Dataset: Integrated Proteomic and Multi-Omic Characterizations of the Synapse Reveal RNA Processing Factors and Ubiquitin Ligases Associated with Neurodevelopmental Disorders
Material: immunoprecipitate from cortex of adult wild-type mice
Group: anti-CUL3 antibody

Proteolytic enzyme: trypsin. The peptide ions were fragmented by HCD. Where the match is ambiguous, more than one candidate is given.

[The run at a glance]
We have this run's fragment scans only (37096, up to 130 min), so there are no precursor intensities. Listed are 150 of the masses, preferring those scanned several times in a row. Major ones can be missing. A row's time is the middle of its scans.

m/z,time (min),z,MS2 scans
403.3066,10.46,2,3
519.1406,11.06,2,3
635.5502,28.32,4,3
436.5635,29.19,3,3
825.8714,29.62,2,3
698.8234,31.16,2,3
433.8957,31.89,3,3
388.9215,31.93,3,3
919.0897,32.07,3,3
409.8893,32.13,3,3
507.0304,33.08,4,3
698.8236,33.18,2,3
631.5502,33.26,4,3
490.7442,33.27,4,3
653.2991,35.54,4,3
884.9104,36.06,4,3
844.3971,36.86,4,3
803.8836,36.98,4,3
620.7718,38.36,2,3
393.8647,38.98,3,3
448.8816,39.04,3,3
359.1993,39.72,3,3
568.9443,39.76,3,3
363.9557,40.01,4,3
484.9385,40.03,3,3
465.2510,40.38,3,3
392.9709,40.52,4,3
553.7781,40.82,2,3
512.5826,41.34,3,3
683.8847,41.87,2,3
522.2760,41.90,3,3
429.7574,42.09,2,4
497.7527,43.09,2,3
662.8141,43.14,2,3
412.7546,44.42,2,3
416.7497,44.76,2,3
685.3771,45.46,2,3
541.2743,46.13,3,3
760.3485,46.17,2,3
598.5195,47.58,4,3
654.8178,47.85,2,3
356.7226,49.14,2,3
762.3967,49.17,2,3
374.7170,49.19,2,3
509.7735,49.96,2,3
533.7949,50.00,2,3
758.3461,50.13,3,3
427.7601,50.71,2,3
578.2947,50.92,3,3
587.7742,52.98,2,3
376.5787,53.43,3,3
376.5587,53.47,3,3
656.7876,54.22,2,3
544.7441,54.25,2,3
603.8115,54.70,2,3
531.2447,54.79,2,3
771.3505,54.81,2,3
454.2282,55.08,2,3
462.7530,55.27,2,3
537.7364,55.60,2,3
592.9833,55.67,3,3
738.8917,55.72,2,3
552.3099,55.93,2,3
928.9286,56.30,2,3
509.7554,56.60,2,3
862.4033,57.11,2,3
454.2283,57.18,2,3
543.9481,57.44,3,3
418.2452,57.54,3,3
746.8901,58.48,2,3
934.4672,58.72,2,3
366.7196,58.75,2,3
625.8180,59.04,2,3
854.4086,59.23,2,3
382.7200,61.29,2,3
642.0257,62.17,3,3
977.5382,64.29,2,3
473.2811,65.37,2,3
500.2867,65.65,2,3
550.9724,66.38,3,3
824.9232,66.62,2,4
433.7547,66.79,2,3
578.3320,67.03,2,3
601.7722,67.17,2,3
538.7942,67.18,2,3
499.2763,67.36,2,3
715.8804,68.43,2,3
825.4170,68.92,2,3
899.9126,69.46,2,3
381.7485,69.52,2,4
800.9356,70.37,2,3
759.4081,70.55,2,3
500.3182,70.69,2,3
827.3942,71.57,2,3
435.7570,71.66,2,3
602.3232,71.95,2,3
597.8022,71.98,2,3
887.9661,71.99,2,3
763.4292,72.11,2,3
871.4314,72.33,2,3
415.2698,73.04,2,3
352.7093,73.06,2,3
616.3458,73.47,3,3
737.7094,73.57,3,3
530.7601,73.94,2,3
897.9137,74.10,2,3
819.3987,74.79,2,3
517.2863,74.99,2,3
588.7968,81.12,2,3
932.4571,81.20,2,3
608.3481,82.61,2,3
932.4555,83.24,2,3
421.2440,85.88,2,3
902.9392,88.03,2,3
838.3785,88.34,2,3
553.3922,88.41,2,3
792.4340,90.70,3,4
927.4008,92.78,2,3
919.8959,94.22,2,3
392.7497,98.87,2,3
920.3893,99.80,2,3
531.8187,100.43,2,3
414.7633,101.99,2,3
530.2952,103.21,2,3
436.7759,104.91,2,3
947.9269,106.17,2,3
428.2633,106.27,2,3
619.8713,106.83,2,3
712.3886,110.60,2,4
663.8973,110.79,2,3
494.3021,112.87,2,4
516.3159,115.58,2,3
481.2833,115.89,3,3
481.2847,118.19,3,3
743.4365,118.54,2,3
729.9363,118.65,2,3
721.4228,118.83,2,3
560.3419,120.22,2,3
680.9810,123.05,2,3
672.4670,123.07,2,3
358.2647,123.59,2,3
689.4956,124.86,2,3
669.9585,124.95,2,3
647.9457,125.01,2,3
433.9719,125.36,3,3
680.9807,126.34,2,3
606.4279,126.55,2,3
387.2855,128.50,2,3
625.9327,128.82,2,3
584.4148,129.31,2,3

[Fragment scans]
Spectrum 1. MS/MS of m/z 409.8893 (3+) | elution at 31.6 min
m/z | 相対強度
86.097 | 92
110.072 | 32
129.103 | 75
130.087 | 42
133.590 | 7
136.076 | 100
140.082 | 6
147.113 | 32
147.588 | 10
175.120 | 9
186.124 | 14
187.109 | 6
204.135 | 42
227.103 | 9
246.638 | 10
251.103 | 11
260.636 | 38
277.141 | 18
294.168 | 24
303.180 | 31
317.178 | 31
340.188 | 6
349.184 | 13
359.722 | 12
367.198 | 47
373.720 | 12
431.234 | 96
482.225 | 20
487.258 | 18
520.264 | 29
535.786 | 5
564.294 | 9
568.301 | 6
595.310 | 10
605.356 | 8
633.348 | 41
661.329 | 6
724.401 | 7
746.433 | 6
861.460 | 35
Putative IDs:
  HRPELIDYGK (confident)
Fragment ions:
mz,ion
136.076,immonium Y
431.234,b7 2+
86.097,immonium L/I
129.103,y1-H2O
367.198,y3
204.135,y2
130.087,y1-NH3
633.348,b5
260.636,b4 2+
861.460,b7
147.113,y1
110.072,immonium H
317.178,b5 2+
520.264,b4
294.168,b2
482.225,y4
277.141,b2-NH3
186.124,y2-H2O
373.720,b6 2+
147.588,b2 2+
595.310,y5
227.103,int. PE
605.356,a5
187.109,y2-NH3
746.433,b6
568.301,int. PELID
340.188,int. PEL

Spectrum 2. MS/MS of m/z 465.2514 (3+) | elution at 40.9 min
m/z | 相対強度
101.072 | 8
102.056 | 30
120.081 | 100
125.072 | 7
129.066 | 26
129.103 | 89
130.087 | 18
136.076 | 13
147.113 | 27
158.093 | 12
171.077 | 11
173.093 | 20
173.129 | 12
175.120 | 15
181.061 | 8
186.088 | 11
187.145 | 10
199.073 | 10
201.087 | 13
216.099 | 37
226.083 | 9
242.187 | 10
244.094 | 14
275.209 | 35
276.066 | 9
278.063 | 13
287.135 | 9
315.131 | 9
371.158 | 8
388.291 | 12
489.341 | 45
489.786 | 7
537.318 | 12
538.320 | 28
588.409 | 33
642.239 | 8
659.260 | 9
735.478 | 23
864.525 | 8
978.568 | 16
Putative IDs:
  TNAENEFVTIKK (confident)
Fragment ions:
mz,ion
120.081,immonium F
129.103,y1-H2O
489.341,y4
216.099,b2
275.209,y2
588.409,y5
102.056,immonium E
147.113,y1
735.478,y6
173.093,int. AE-CO
130.087,y1-NH3
978.568,y8
244.094,int. EN
201.087,int. AE
388.291,y3
158.093,int. NA-CO
186.088,int. NA
199.073,b2-NH3
242.187,int. IK
226.083,int. EN-H2O
659.260,b6
315.131,int. NAE
287.135,b3
642.239,b6-NH3
864.525,y7
489.786,y8 2+

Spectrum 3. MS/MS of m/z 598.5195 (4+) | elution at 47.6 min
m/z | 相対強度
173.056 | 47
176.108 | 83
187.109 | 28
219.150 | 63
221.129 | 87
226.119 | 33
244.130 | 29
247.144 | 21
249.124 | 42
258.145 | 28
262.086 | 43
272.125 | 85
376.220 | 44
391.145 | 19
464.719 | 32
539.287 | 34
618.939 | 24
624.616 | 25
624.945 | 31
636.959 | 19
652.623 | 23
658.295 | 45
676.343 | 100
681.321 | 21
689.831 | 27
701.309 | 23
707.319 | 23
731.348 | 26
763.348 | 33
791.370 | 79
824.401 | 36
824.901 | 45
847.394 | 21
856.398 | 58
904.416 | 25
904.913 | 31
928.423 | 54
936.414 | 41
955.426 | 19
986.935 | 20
Putative IDs:
  GDVFTC[Carbamidomethyl]SVM[Oxidation]HEALHN[Deamidated]HYTQK (confident)
Fragment ions:
mz,ion
676.343,y5
221.129,int. FT-CO
272.125,b3
791.370,y6
219.150,int. VF-CO
856.398,y14 2+
928.423,y7
173.056,b2
658.295,y16 3+
824.901,y14-CH4SO 2+ iso1
376.220,y3
262.086,int. TC[Carbamidomethyl]
249.124,int. FT
936.414,y15 2+
824.401,y14-CH4SO 2+
539.287,y4
763.348,y12 2+
226.119,y5 3+
464.719,y7 2+
624.945,y15 3+ iso1
904.913,y15-CH4SO 2+ iso1
244.130,a3
187.109,int. SV
258.145,y2-NH3
689.831,y11 2+
731.348,y12-CH4SO 2+
904.416,y15-CH4SO 2+
624.616,y15 3+
707.319,y17 3+
681.321,y11-NH3 2+
247.144,int. VF
847.394,y14-H2O 2+
986.935,y16 2+

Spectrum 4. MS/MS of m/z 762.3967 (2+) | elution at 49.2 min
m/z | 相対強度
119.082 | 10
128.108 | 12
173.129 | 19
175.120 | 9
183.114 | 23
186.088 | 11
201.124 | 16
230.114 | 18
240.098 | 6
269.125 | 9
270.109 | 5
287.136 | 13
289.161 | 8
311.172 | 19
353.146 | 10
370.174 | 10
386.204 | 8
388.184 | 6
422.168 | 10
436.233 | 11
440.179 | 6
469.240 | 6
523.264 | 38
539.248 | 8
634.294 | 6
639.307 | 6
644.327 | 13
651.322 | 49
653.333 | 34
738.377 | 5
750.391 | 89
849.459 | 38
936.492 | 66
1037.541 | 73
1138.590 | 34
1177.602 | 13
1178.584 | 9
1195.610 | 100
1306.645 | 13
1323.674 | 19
Putative IDs:
  VTQGTTSVVQSFNR (confident)
Fragment ions:
mz,ion
1195.610,y11
750.391,y6
1037.541,y9
936.492,y8
651.322,y5
523.264,y4
849.459,y7
1138.590,y10
653.333,y12-H2O 2+
183.114,b2-H2O
311.172,b3-H2O
173.129,a2
1323.674,y12
230.114,int. TQ
201.124,b2
287.136,int. TQG
1177.602,y11-H2O
1306.645,y12-NH3
436.233,y3
186.088,int. QG
269.125,int. TQG-H2O
1178.584,y11-NH3
175.120,y1
289.161,y2
386.204,b4
634.294,y5-NH3
469.240,b5-H2O
388.184,int. TQGT

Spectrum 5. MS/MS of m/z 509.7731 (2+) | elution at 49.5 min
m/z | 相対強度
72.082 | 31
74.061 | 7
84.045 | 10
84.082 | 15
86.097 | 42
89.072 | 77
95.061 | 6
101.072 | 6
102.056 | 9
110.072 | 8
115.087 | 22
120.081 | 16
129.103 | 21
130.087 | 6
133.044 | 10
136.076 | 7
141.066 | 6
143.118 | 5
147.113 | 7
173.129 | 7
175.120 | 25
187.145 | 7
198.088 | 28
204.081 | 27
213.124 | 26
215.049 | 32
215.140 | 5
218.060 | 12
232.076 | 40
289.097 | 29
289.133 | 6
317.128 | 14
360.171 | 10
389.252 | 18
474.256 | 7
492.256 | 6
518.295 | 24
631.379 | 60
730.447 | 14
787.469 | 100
Putative IDs:
  AC[Carbamidomethyl]GVLETIR (confident)
Fragment ions:
mz,ion
787.469,y7
631.379,y5
86.097,immonium L/I
232.076,b2
72.082,immonium V
289.097,b3
204.081,a2
175.120,y1
518.295,y4
389.252,y3
730.447,y6
317.128,int. C[Carbamidomethyl]GV
218.060,int. C[Carbamidomethyl]G
84.045,immonium E-H2O
133.044,immonium C(cam)
102.056,immonium E
474.256,y8 2+
187.145,int. TI-CO
74.061,immonium T
215.140,int. TI

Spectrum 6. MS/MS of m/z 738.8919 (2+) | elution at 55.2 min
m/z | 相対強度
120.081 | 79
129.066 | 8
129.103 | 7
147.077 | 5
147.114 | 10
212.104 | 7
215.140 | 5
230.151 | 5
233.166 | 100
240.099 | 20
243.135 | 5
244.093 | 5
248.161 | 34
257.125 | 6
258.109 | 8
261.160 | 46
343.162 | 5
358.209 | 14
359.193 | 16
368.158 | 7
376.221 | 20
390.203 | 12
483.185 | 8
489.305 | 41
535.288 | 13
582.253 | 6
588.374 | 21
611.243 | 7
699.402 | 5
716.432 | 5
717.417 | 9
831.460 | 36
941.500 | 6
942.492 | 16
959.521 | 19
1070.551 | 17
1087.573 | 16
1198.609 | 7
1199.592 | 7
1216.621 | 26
Putative IDs:
  FLEQQNQVLETK (confident)
Fragment ions:
mz,ion
233.166,a2
120.081,immonium F
261.160,b2
831.460,y7
248.161,y2
1216.621,y10
240.099,int. EQ-H2O
959.521,y8
1070.551,y9-NH3
359.193,y3-H2O
1087.573,y9
942.492,y8-NH3
535.288,y9-H2O 2+
390.203,b3
147.114,y1
717.417,y6
258.109,int. EQ
1198.609,y10-H2O
129.103,y1-H2O
1199.592,y10-NH3
257.125,int. QQ
941.500,y8-H2O
215.140,int. LE-CO
230.151,y2-H2O
243.135,int. LE
699.402,y6-H2O

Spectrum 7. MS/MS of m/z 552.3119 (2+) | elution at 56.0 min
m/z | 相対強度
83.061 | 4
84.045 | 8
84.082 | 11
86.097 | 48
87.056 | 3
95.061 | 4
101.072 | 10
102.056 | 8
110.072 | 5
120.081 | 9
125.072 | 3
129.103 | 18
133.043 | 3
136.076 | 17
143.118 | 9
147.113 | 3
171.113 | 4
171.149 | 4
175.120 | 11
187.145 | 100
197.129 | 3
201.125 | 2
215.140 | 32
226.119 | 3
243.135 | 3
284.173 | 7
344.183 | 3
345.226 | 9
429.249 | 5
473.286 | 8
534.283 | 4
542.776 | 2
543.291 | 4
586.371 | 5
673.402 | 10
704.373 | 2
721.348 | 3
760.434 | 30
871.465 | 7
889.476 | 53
Putative IDs:
  TLESSIQGLR (fairly confident)
Fragment ions:
mz,ion
187.145,a2
889.476,y8
86.097,immonium L/I
215.140,b2
760.434,y7
175.120,y1
101.072,immonium Q
673.402,y6
143.118,int. GL-CO
345.226,y3
102.056,immonium E
473.286,y4
84.045,immonium E-H2O
871.465,y8-H2O
586.371,y5
171.113,int. GL
243.135,int. LE
344.183,b3
197.129,b2-H2O
201.125,int. SI

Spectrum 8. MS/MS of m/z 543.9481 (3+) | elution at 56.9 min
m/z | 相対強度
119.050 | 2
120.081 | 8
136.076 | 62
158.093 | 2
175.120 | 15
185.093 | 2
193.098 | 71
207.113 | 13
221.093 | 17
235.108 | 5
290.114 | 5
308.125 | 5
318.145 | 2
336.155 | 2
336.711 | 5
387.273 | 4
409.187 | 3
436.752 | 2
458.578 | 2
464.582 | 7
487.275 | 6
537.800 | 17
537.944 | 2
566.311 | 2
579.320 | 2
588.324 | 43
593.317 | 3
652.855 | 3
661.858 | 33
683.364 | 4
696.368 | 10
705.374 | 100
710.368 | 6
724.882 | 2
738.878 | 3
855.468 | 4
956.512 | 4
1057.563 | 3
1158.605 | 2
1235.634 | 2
Putative IDs:
  GYSFTTTAEREIVR (confident)
Fragment ions:
mz,ion
705.374,y12 2+
193.098,a2
136.076,immonium Y
588.324,y10 2+
661.858,y11 2+
537.800,y9 2+
221.093,b2
175.120,y1
207.113,int. SF-CO
696.368,y12-H2O 2+
120.081,immonium F
487.275,y8 2+
308.125,b3
336.711,y5 2+
235.108,int. SF
290.114,b3-H2O
956.512,y8-NH3
855.468,y7-NH3
387.273,y3
1057.563,y9-NH3
652.855,y11-H2O 2+
537.944,precursor-H2O 3+
579.320,y10-H2O 2+
1158.605,y10-NH3
318.145,int. SFT-H2O
436.752,y7 2+
336.155,int. SFT
158.093,y1-NH3

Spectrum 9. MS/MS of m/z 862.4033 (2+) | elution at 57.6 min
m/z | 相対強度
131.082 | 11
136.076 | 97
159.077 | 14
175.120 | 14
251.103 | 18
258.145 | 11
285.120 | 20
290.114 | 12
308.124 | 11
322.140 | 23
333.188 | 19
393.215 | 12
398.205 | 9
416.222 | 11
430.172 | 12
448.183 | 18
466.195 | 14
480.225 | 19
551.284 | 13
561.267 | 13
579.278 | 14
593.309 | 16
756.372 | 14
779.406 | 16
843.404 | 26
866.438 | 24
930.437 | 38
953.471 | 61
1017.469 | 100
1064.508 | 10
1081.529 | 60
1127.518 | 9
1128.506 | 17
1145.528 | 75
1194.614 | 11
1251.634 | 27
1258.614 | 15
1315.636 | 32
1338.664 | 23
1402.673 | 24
Putative IDs:
  SAYSGLQSSSYLM[Oxidation]SAR (confident)
Fragment ions:
mz,ion
1017.469,y9
136.076,immonium Y
1145.528,y10
953.471,y9-CH4SO
1081.529,y10-CH4SO
930.437,y8
1315.636,y12
1251.634,y12-CH4SO
843.404,y7
866.438,y8-CH4SO
1402.673,y13
1338.664,y13-CH4SO
322.140,b3
333.188,y3
480.225,y4
251.103,int. YS
448.183,b5-H2O
1128.506,y10-NH3
593.309,y5
779.406,y7-CH4SO
1258.614,y11
175.120,y1
466.195,b5
756.372,y6
579.278,b6
159.077,b2
561.267,b6-H2O
551.284,a6
290.114,int. YSG-H2O
131.082,a2
258.145,int. SGL
308.124,int. YSG
1194.614,y11-CH4SO
1127.518,y10-H2O

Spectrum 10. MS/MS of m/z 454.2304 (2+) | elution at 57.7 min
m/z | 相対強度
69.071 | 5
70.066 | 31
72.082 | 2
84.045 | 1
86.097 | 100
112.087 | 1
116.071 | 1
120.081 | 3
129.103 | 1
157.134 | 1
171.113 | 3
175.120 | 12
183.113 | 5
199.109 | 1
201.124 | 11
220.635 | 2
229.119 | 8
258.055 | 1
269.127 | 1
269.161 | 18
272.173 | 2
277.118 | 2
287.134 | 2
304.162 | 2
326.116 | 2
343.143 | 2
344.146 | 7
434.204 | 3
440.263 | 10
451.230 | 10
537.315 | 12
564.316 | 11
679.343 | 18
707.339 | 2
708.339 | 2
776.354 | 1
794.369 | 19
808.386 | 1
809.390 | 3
Putative IDs:
  IDDIFER (confident)
Fragment ions:
mz,ion
86.097,immonium L/I
794.369,y6
679.343,y5
175.120,y1
564.316,y4
201.124,a2
451.230,y3
229.119,b2
344.146,b3
120.081,immonium F
434.204,y3-NH3
287.134,y2-NH3
304.162,y2
277.118,int. FE
776.354,y6-H2O
84.045,immonium E-H2O
112.087,immonium R-NH3

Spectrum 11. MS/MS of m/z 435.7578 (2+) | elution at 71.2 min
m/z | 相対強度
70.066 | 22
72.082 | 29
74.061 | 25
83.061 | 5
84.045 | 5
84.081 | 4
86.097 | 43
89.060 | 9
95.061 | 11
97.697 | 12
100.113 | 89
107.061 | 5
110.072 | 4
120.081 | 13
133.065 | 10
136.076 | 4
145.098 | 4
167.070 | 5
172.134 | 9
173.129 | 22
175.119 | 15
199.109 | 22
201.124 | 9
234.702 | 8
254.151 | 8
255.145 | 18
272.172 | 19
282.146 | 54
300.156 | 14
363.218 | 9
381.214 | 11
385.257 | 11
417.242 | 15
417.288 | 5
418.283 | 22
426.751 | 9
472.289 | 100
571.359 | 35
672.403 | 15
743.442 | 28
Putative IDs:
  [Formyl]-VATVSLPR (fairly confident)
Fragment ions:
mz,ion
472.289,y4
282.146,b3-H2O
86.097,immonium L/I
571.359,y5
72.082,immonium V
743.442,y7
74.061,immonium T
173.129,int. TV-CO
199.109,b2
70.066,immonium P
272.172,y2
255.145,y2-NH3
175.119,y1
672.403,y6
300.156,b3
381.214,b4-H2O
385.257,y3
201.124,int. TV
426.751,precursor-H2O 2+
363.218,y7-H2O 2+

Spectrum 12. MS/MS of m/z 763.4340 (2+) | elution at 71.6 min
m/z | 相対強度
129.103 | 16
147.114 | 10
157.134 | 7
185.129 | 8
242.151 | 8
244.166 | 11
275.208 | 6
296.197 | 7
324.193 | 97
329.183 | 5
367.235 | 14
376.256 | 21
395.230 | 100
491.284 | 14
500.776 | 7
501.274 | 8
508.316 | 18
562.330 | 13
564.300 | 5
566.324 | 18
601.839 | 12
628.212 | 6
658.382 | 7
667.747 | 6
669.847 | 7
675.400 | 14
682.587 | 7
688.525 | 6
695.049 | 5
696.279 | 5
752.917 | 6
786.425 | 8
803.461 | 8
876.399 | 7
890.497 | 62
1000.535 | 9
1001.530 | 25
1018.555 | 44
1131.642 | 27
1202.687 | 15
Putative IDs:
  [Gln->pyro-Glu]-QVLALQSQLADTKK (confident)
Fragment ions:
mz,ion
395.230,b4
324.193,b3
890.497,y8
1018.555,y9
1131.642,y10
1001.530,y9-NH3
376.256,y3
566.324,y10 2+
508.316,b5
129.103,y1-H2O
1202.687,y11
491.284,y4
367.235,a4
675.400,y6
601.839,y11 2+
147.114,y1
1000.535,y9-H2O
242.151,int. LQ
501.274,y9-NH3 2+
185.129,int. LA
803.461,y7
296.197,a3
500.776,y9-H2O 2+
658.382,y12 2+
157.134,int. LA-CO
275.208,y2
329.183,int. LQS

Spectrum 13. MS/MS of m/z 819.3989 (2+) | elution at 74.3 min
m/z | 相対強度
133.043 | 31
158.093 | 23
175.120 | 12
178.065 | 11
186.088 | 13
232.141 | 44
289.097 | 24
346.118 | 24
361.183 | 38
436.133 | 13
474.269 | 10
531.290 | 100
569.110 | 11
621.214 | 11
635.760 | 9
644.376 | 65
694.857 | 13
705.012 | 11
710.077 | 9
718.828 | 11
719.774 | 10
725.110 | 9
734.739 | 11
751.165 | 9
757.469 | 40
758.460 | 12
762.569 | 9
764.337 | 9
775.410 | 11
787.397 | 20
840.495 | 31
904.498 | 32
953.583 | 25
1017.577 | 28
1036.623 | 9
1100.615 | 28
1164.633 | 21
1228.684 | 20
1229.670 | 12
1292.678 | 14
Putative IDs:
  NAC[Carbamidomethyl]QM[Oxidation]LM[Oxidation]ILGLEGR (confident)
Fragment ions:
mz,ion
531.290,y5
644.376,y6
232.141,y2
361.183,y3
904.498,y8
133.043,immonium C(cam)
840.495,y8-CH4SO
1100.615,y10-CH4SO
1017.577,y9
953.583,y9-CH4SO
346.118,b3
289.097,int. C[Carbamidomethyl]Q
158.093,a2
1228.684,y11-CH4SO
787.397,precursor-CH4SO 2+
1292.678,y11
186.088,b2
436.133,int. C[Carbamidomethyl]QM[Oxidation]
175.120,y1
621.214,b5
474.269,y4

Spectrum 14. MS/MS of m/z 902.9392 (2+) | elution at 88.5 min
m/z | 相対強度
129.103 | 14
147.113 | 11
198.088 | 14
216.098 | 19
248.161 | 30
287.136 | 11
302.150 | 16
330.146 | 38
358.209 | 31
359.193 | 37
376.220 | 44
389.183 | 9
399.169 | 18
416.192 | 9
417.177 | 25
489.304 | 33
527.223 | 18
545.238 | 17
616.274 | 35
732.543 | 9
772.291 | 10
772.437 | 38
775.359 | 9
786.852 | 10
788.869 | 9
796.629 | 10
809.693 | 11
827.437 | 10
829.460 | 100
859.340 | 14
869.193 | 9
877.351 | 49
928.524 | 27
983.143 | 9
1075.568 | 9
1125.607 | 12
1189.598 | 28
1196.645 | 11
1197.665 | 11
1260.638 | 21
Putative IDs:
  [Gln->pyro-Glu]-QFASQANM[Oxidation]VGPWIQTK (confident)
Fragment ions:
mz,ion
829.460,y7
877.351,b8
376.220,y3
330.146,b3
772.437,y6
359.193,y3-NH3
616.274,b6
489.304,y4
358.209,y3-H2O
248.161,y2
1189.598,y10
928.524,y8
417.177,b4
1260.638,y11
216.098,int. SQ
527.223,b5-H2O
399.169,b4-H2O
545.238,b5
302.150,a3
859.340,b8-H2O
198.088,int. SQ-H2O
129.103,y1-H2O
1125.607,y10-CH4SO
287.136,int. ASQ
1196.645,y11-CH4SO
147.113,y1
1075.568,y9
389.183,a4

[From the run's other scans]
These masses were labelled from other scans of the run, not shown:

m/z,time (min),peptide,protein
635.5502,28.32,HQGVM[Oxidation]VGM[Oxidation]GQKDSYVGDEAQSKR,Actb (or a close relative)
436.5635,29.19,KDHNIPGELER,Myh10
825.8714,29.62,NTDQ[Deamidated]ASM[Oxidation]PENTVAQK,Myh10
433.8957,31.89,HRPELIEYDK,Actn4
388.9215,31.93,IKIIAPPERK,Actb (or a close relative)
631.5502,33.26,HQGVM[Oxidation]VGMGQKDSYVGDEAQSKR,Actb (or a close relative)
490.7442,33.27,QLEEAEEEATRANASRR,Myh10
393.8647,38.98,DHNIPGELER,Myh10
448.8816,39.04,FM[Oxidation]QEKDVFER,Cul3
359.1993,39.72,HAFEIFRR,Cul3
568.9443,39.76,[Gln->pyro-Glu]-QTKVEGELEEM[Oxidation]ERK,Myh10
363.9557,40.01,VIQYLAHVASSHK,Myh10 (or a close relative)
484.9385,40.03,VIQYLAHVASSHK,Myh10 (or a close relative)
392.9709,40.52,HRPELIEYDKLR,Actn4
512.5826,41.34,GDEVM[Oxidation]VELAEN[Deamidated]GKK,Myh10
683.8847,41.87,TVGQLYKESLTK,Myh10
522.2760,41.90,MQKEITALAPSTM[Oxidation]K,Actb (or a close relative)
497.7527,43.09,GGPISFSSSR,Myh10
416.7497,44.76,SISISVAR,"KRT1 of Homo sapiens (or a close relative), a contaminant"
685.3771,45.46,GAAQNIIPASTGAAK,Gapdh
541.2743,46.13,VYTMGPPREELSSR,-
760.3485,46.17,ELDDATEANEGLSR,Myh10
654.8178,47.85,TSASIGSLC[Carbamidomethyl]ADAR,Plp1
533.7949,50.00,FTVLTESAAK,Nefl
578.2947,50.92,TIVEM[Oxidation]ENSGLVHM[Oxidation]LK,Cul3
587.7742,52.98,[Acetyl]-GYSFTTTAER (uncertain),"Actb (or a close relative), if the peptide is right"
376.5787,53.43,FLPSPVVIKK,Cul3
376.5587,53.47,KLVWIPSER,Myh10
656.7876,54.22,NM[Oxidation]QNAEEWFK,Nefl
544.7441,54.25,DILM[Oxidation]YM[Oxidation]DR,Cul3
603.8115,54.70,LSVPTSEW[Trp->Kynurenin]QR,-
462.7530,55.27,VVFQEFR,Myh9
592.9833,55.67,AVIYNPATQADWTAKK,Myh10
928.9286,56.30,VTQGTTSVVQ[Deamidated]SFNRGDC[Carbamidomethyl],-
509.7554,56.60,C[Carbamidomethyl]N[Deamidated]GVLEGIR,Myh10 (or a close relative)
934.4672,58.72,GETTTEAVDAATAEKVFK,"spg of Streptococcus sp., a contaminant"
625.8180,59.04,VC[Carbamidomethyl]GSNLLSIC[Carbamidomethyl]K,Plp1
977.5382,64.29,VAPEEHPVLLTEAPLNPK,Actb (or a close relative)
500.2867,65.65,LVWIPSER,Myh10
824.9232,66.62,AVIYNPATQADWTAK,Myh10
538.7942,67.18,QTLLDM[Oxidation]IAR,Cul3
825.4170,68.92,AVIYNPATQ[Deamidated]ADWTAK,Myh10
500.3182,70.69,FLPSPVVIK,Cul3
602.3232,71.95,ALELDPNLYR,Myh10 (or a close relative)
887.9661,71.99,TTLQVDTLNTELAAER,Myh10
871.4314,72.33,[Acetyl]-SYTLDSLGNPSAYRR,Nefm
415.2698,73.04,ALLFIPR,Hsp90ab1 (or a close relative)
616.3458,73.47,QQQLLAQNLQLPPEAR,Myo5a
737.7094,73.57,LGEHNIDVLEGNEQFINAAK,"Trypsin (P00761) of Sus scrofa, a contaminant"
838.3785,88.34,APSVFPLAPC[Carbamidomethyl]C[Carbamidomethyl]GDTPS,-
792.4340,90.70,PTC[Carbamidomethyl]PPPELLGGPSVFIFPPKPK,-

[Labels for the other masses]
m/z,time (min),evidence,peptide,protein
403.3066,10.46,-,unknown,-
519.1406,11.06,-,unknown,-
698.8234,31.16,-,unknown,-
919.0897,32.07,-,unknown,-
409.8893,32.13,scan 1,HRPELIDYGK,Actn1
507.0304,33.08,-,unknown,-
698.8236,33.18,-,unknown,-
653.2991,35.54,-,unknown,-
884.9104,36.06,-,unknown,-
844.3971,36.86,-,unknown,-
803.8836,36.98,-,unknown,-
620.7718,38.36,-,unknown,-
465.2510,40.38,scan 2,TNAENEFVTIKK,"KRT1 of Homo sapiens (or a close relative), a contaminant"
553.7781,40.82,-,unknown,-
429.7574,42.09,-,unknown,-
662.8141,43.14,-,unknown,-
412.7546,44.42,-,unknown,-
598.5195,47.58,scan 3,GDVFTC[Carbamidomethyl]SVM[Oxidation]HEALHN[Deamidated]HYTQK,-
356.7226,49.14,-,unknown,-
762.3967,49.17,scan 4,VTQGTTSVVQSFNR,-
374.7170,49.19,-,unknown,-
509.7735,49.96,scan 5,AC[Carbamidomethyl]GVLETIR,Myo5a (or a close relative)
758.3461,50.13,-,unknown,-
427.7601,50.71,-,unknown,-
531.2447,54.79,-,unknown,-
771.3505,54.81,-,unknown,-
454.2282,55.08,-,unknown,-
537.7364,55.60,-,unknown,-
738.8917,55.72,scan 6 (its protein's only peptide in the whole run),FLEQQNQVLETK,"KRT73 of Homo sapiens (or a close relative), a contaminant (rests on one peptide)"
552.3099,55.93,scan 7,TLESSIQGLR,Arpc1a
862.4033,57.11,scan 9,SAYSGLQSSSYLM[Oxidation]SAR,Nefl
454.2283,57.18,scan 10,IDDIFER,Sptbn1 (or a close relative)
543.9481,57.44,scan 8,GYSFTTTAEREIVR,Actb (or a close relative)
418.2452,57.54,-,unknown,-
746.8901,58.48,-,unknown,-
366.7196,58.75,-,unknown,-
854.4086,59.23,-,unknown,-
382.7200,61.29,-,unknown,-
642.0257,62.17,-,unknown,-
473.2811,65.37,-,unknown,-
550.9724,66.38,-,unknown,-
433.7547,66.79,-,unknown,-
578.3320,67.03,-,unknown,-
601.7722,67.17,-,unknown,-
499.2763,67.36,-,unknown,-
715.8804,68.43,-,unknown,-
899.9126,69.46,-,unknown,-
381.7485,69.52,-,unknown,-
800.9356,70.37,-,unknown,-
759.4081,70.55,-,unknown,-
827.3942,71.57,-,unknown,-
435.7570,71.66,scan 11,[Formyl]-VATVSLPR,"Trypsin (P00761) of Sus scrofa, a contaminant"
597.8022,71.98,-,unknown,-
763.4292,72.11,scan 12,[Gln->pyro-Glu]-QVLALQSQLADTKK,Myh10
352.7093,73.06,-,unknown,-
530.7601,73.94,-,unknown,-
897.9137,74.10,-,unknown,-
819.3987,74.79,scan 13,NAC[Carbamidomethyl]QM[Oxidation]LM[Oxidation]ILGLEGR,Cul3
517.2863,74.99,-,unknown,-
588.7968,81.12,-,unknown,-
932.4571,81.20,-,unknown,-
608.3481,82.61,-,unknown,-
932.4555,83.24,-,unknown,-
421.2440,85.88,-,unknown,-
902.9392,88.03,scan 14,[Gln->pyro-Glu]-QFASQANM[Oxidation]VGPWIQTK,Actn4
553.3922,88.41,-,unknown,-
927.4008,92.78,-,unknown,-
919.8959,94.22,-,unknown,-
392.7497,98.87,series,"likely a PEG-type polymer or detergent, one of a series 44.026 Da apart in neutral mass",-
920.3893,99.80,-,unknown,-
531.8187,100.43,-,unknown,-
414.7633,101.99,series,"likely a PEG-type polymer or detergent, one of a series 44.026 Da apart in neutral mass",-
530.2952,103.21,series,"likely a PEG-type polymer or detergent, one of a series 44.026 Da apart in neutral mass",-
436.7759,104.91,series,"likely a PEG-type polymer or detergent, one of a series 44.026 Da apart in neutral mass",-
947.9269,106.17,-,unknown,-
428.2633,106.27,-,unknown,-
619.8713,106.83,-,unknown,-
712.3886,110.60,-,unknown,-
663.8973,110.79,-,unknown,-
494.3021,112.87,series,"likely a PEG-type polymer or detergent, one of a series 44.026 Da apart in neutral mass",-
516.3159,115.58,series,"likely a PEG-type polymer or detergent, one of a series 44.026 Da apart in neutral mass",-
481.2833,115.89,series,"likely a PEG-type polymer or detergent, one of a series 44.026 Da apart in neutral mass",-
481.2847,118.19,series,"likely a PEG-type polymer or detergent, one of a series 44.026 Da apart in neutral mass",-
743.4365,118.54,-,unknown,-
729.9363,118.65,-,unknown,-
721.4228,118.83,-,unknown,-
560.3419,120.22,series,"likely a PEG-type polymer or detergent, one of a series 44.026 Da apart in neutral mass",-
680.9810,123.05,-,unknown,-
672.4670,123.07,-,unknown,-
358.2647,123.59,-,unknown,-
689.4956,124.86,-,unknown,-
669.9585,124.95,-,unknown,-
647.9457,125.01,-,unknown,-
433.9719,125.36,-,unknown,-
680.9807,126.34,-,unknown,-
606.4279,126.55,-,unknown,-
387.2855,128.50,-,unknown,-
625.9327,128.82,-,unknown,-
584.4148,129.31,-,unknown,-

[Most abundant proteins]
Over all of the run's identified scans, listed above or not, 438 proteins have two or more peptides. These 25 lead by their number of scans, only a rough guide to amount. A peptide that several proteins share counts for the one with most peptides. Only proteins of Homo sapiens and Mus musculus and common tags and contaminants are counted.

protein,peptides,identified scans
"Myosin-10 (Myh10, Q61879)",213,698
"Actin, cytoplasmic 1 (Actb, P60710)",68,441
"Alpha-actinin-4 (Actn4, P57780)",97,322
"Plectin (Plec, Q9QXS1)",205,250
"Cullin-3 (Cul3, Q9JLV5)",80,246
"Unconventional myosin-Va (Myo5a, Q99104)",118,237
"Myosin-9 (Myh9, Q8VDD5)",120,221
"Myosin phosphatase Rho-interacting protein (Mprip, Q5SWZ5)",98,123
"Keratin, type II cytoskeletal 1 (KRT1, P04264, Homo sapiens), a common contaminant",49,117
"Neurofilament medium polypeptide (Nefm, P08553)",52,115
"Neurofilament light polypeptide (Nefl, P08551)",42,107
"Trypsin (P00761, Sus scrofa), a common contaminant",11,107
"Keratin, type I cytoskeletal 10 (KRT10, P13645, Homo sapiens), a common contaminant",36,74
"Gelsolin (Gsn, P13020)",36,70
"Alpha-actinin-1 (Actn1, Q7TPR4)",32,69
"Keratin, type I cytoskeletal 9 (KRT9, P35527, Homo sapiens), a common contaminant",27,69
"Spectrin beta chain, non-erythrocytic 1 (Sptbn1, Q62261)",57,68
"Spectrin beta chain (Sptbn2, Q68FG2)",53,60
"Neurofilament heavy polypeptide (Nefh, P19246)",39,56
"Spectrin alpha chain, non-erythrocytic 1 (Sptan1, P16546)",44,54
"Keratin, type II cytoskeletal 2 epidermal (KRT2, P35908, Homo sapiens), a common contaminant",28,52
"Clathrin heavy chain 1 (Cltc, Q68FD5)",36,47
"Alpha-internexin (Ina, P46660)",27,45
"Albumin (ALB, P02769, Bos taurus), a common contaminant",30,43
"Glyceraldehyde-3-phosphate dehydrogenase (Gapdh, P16858)",17,42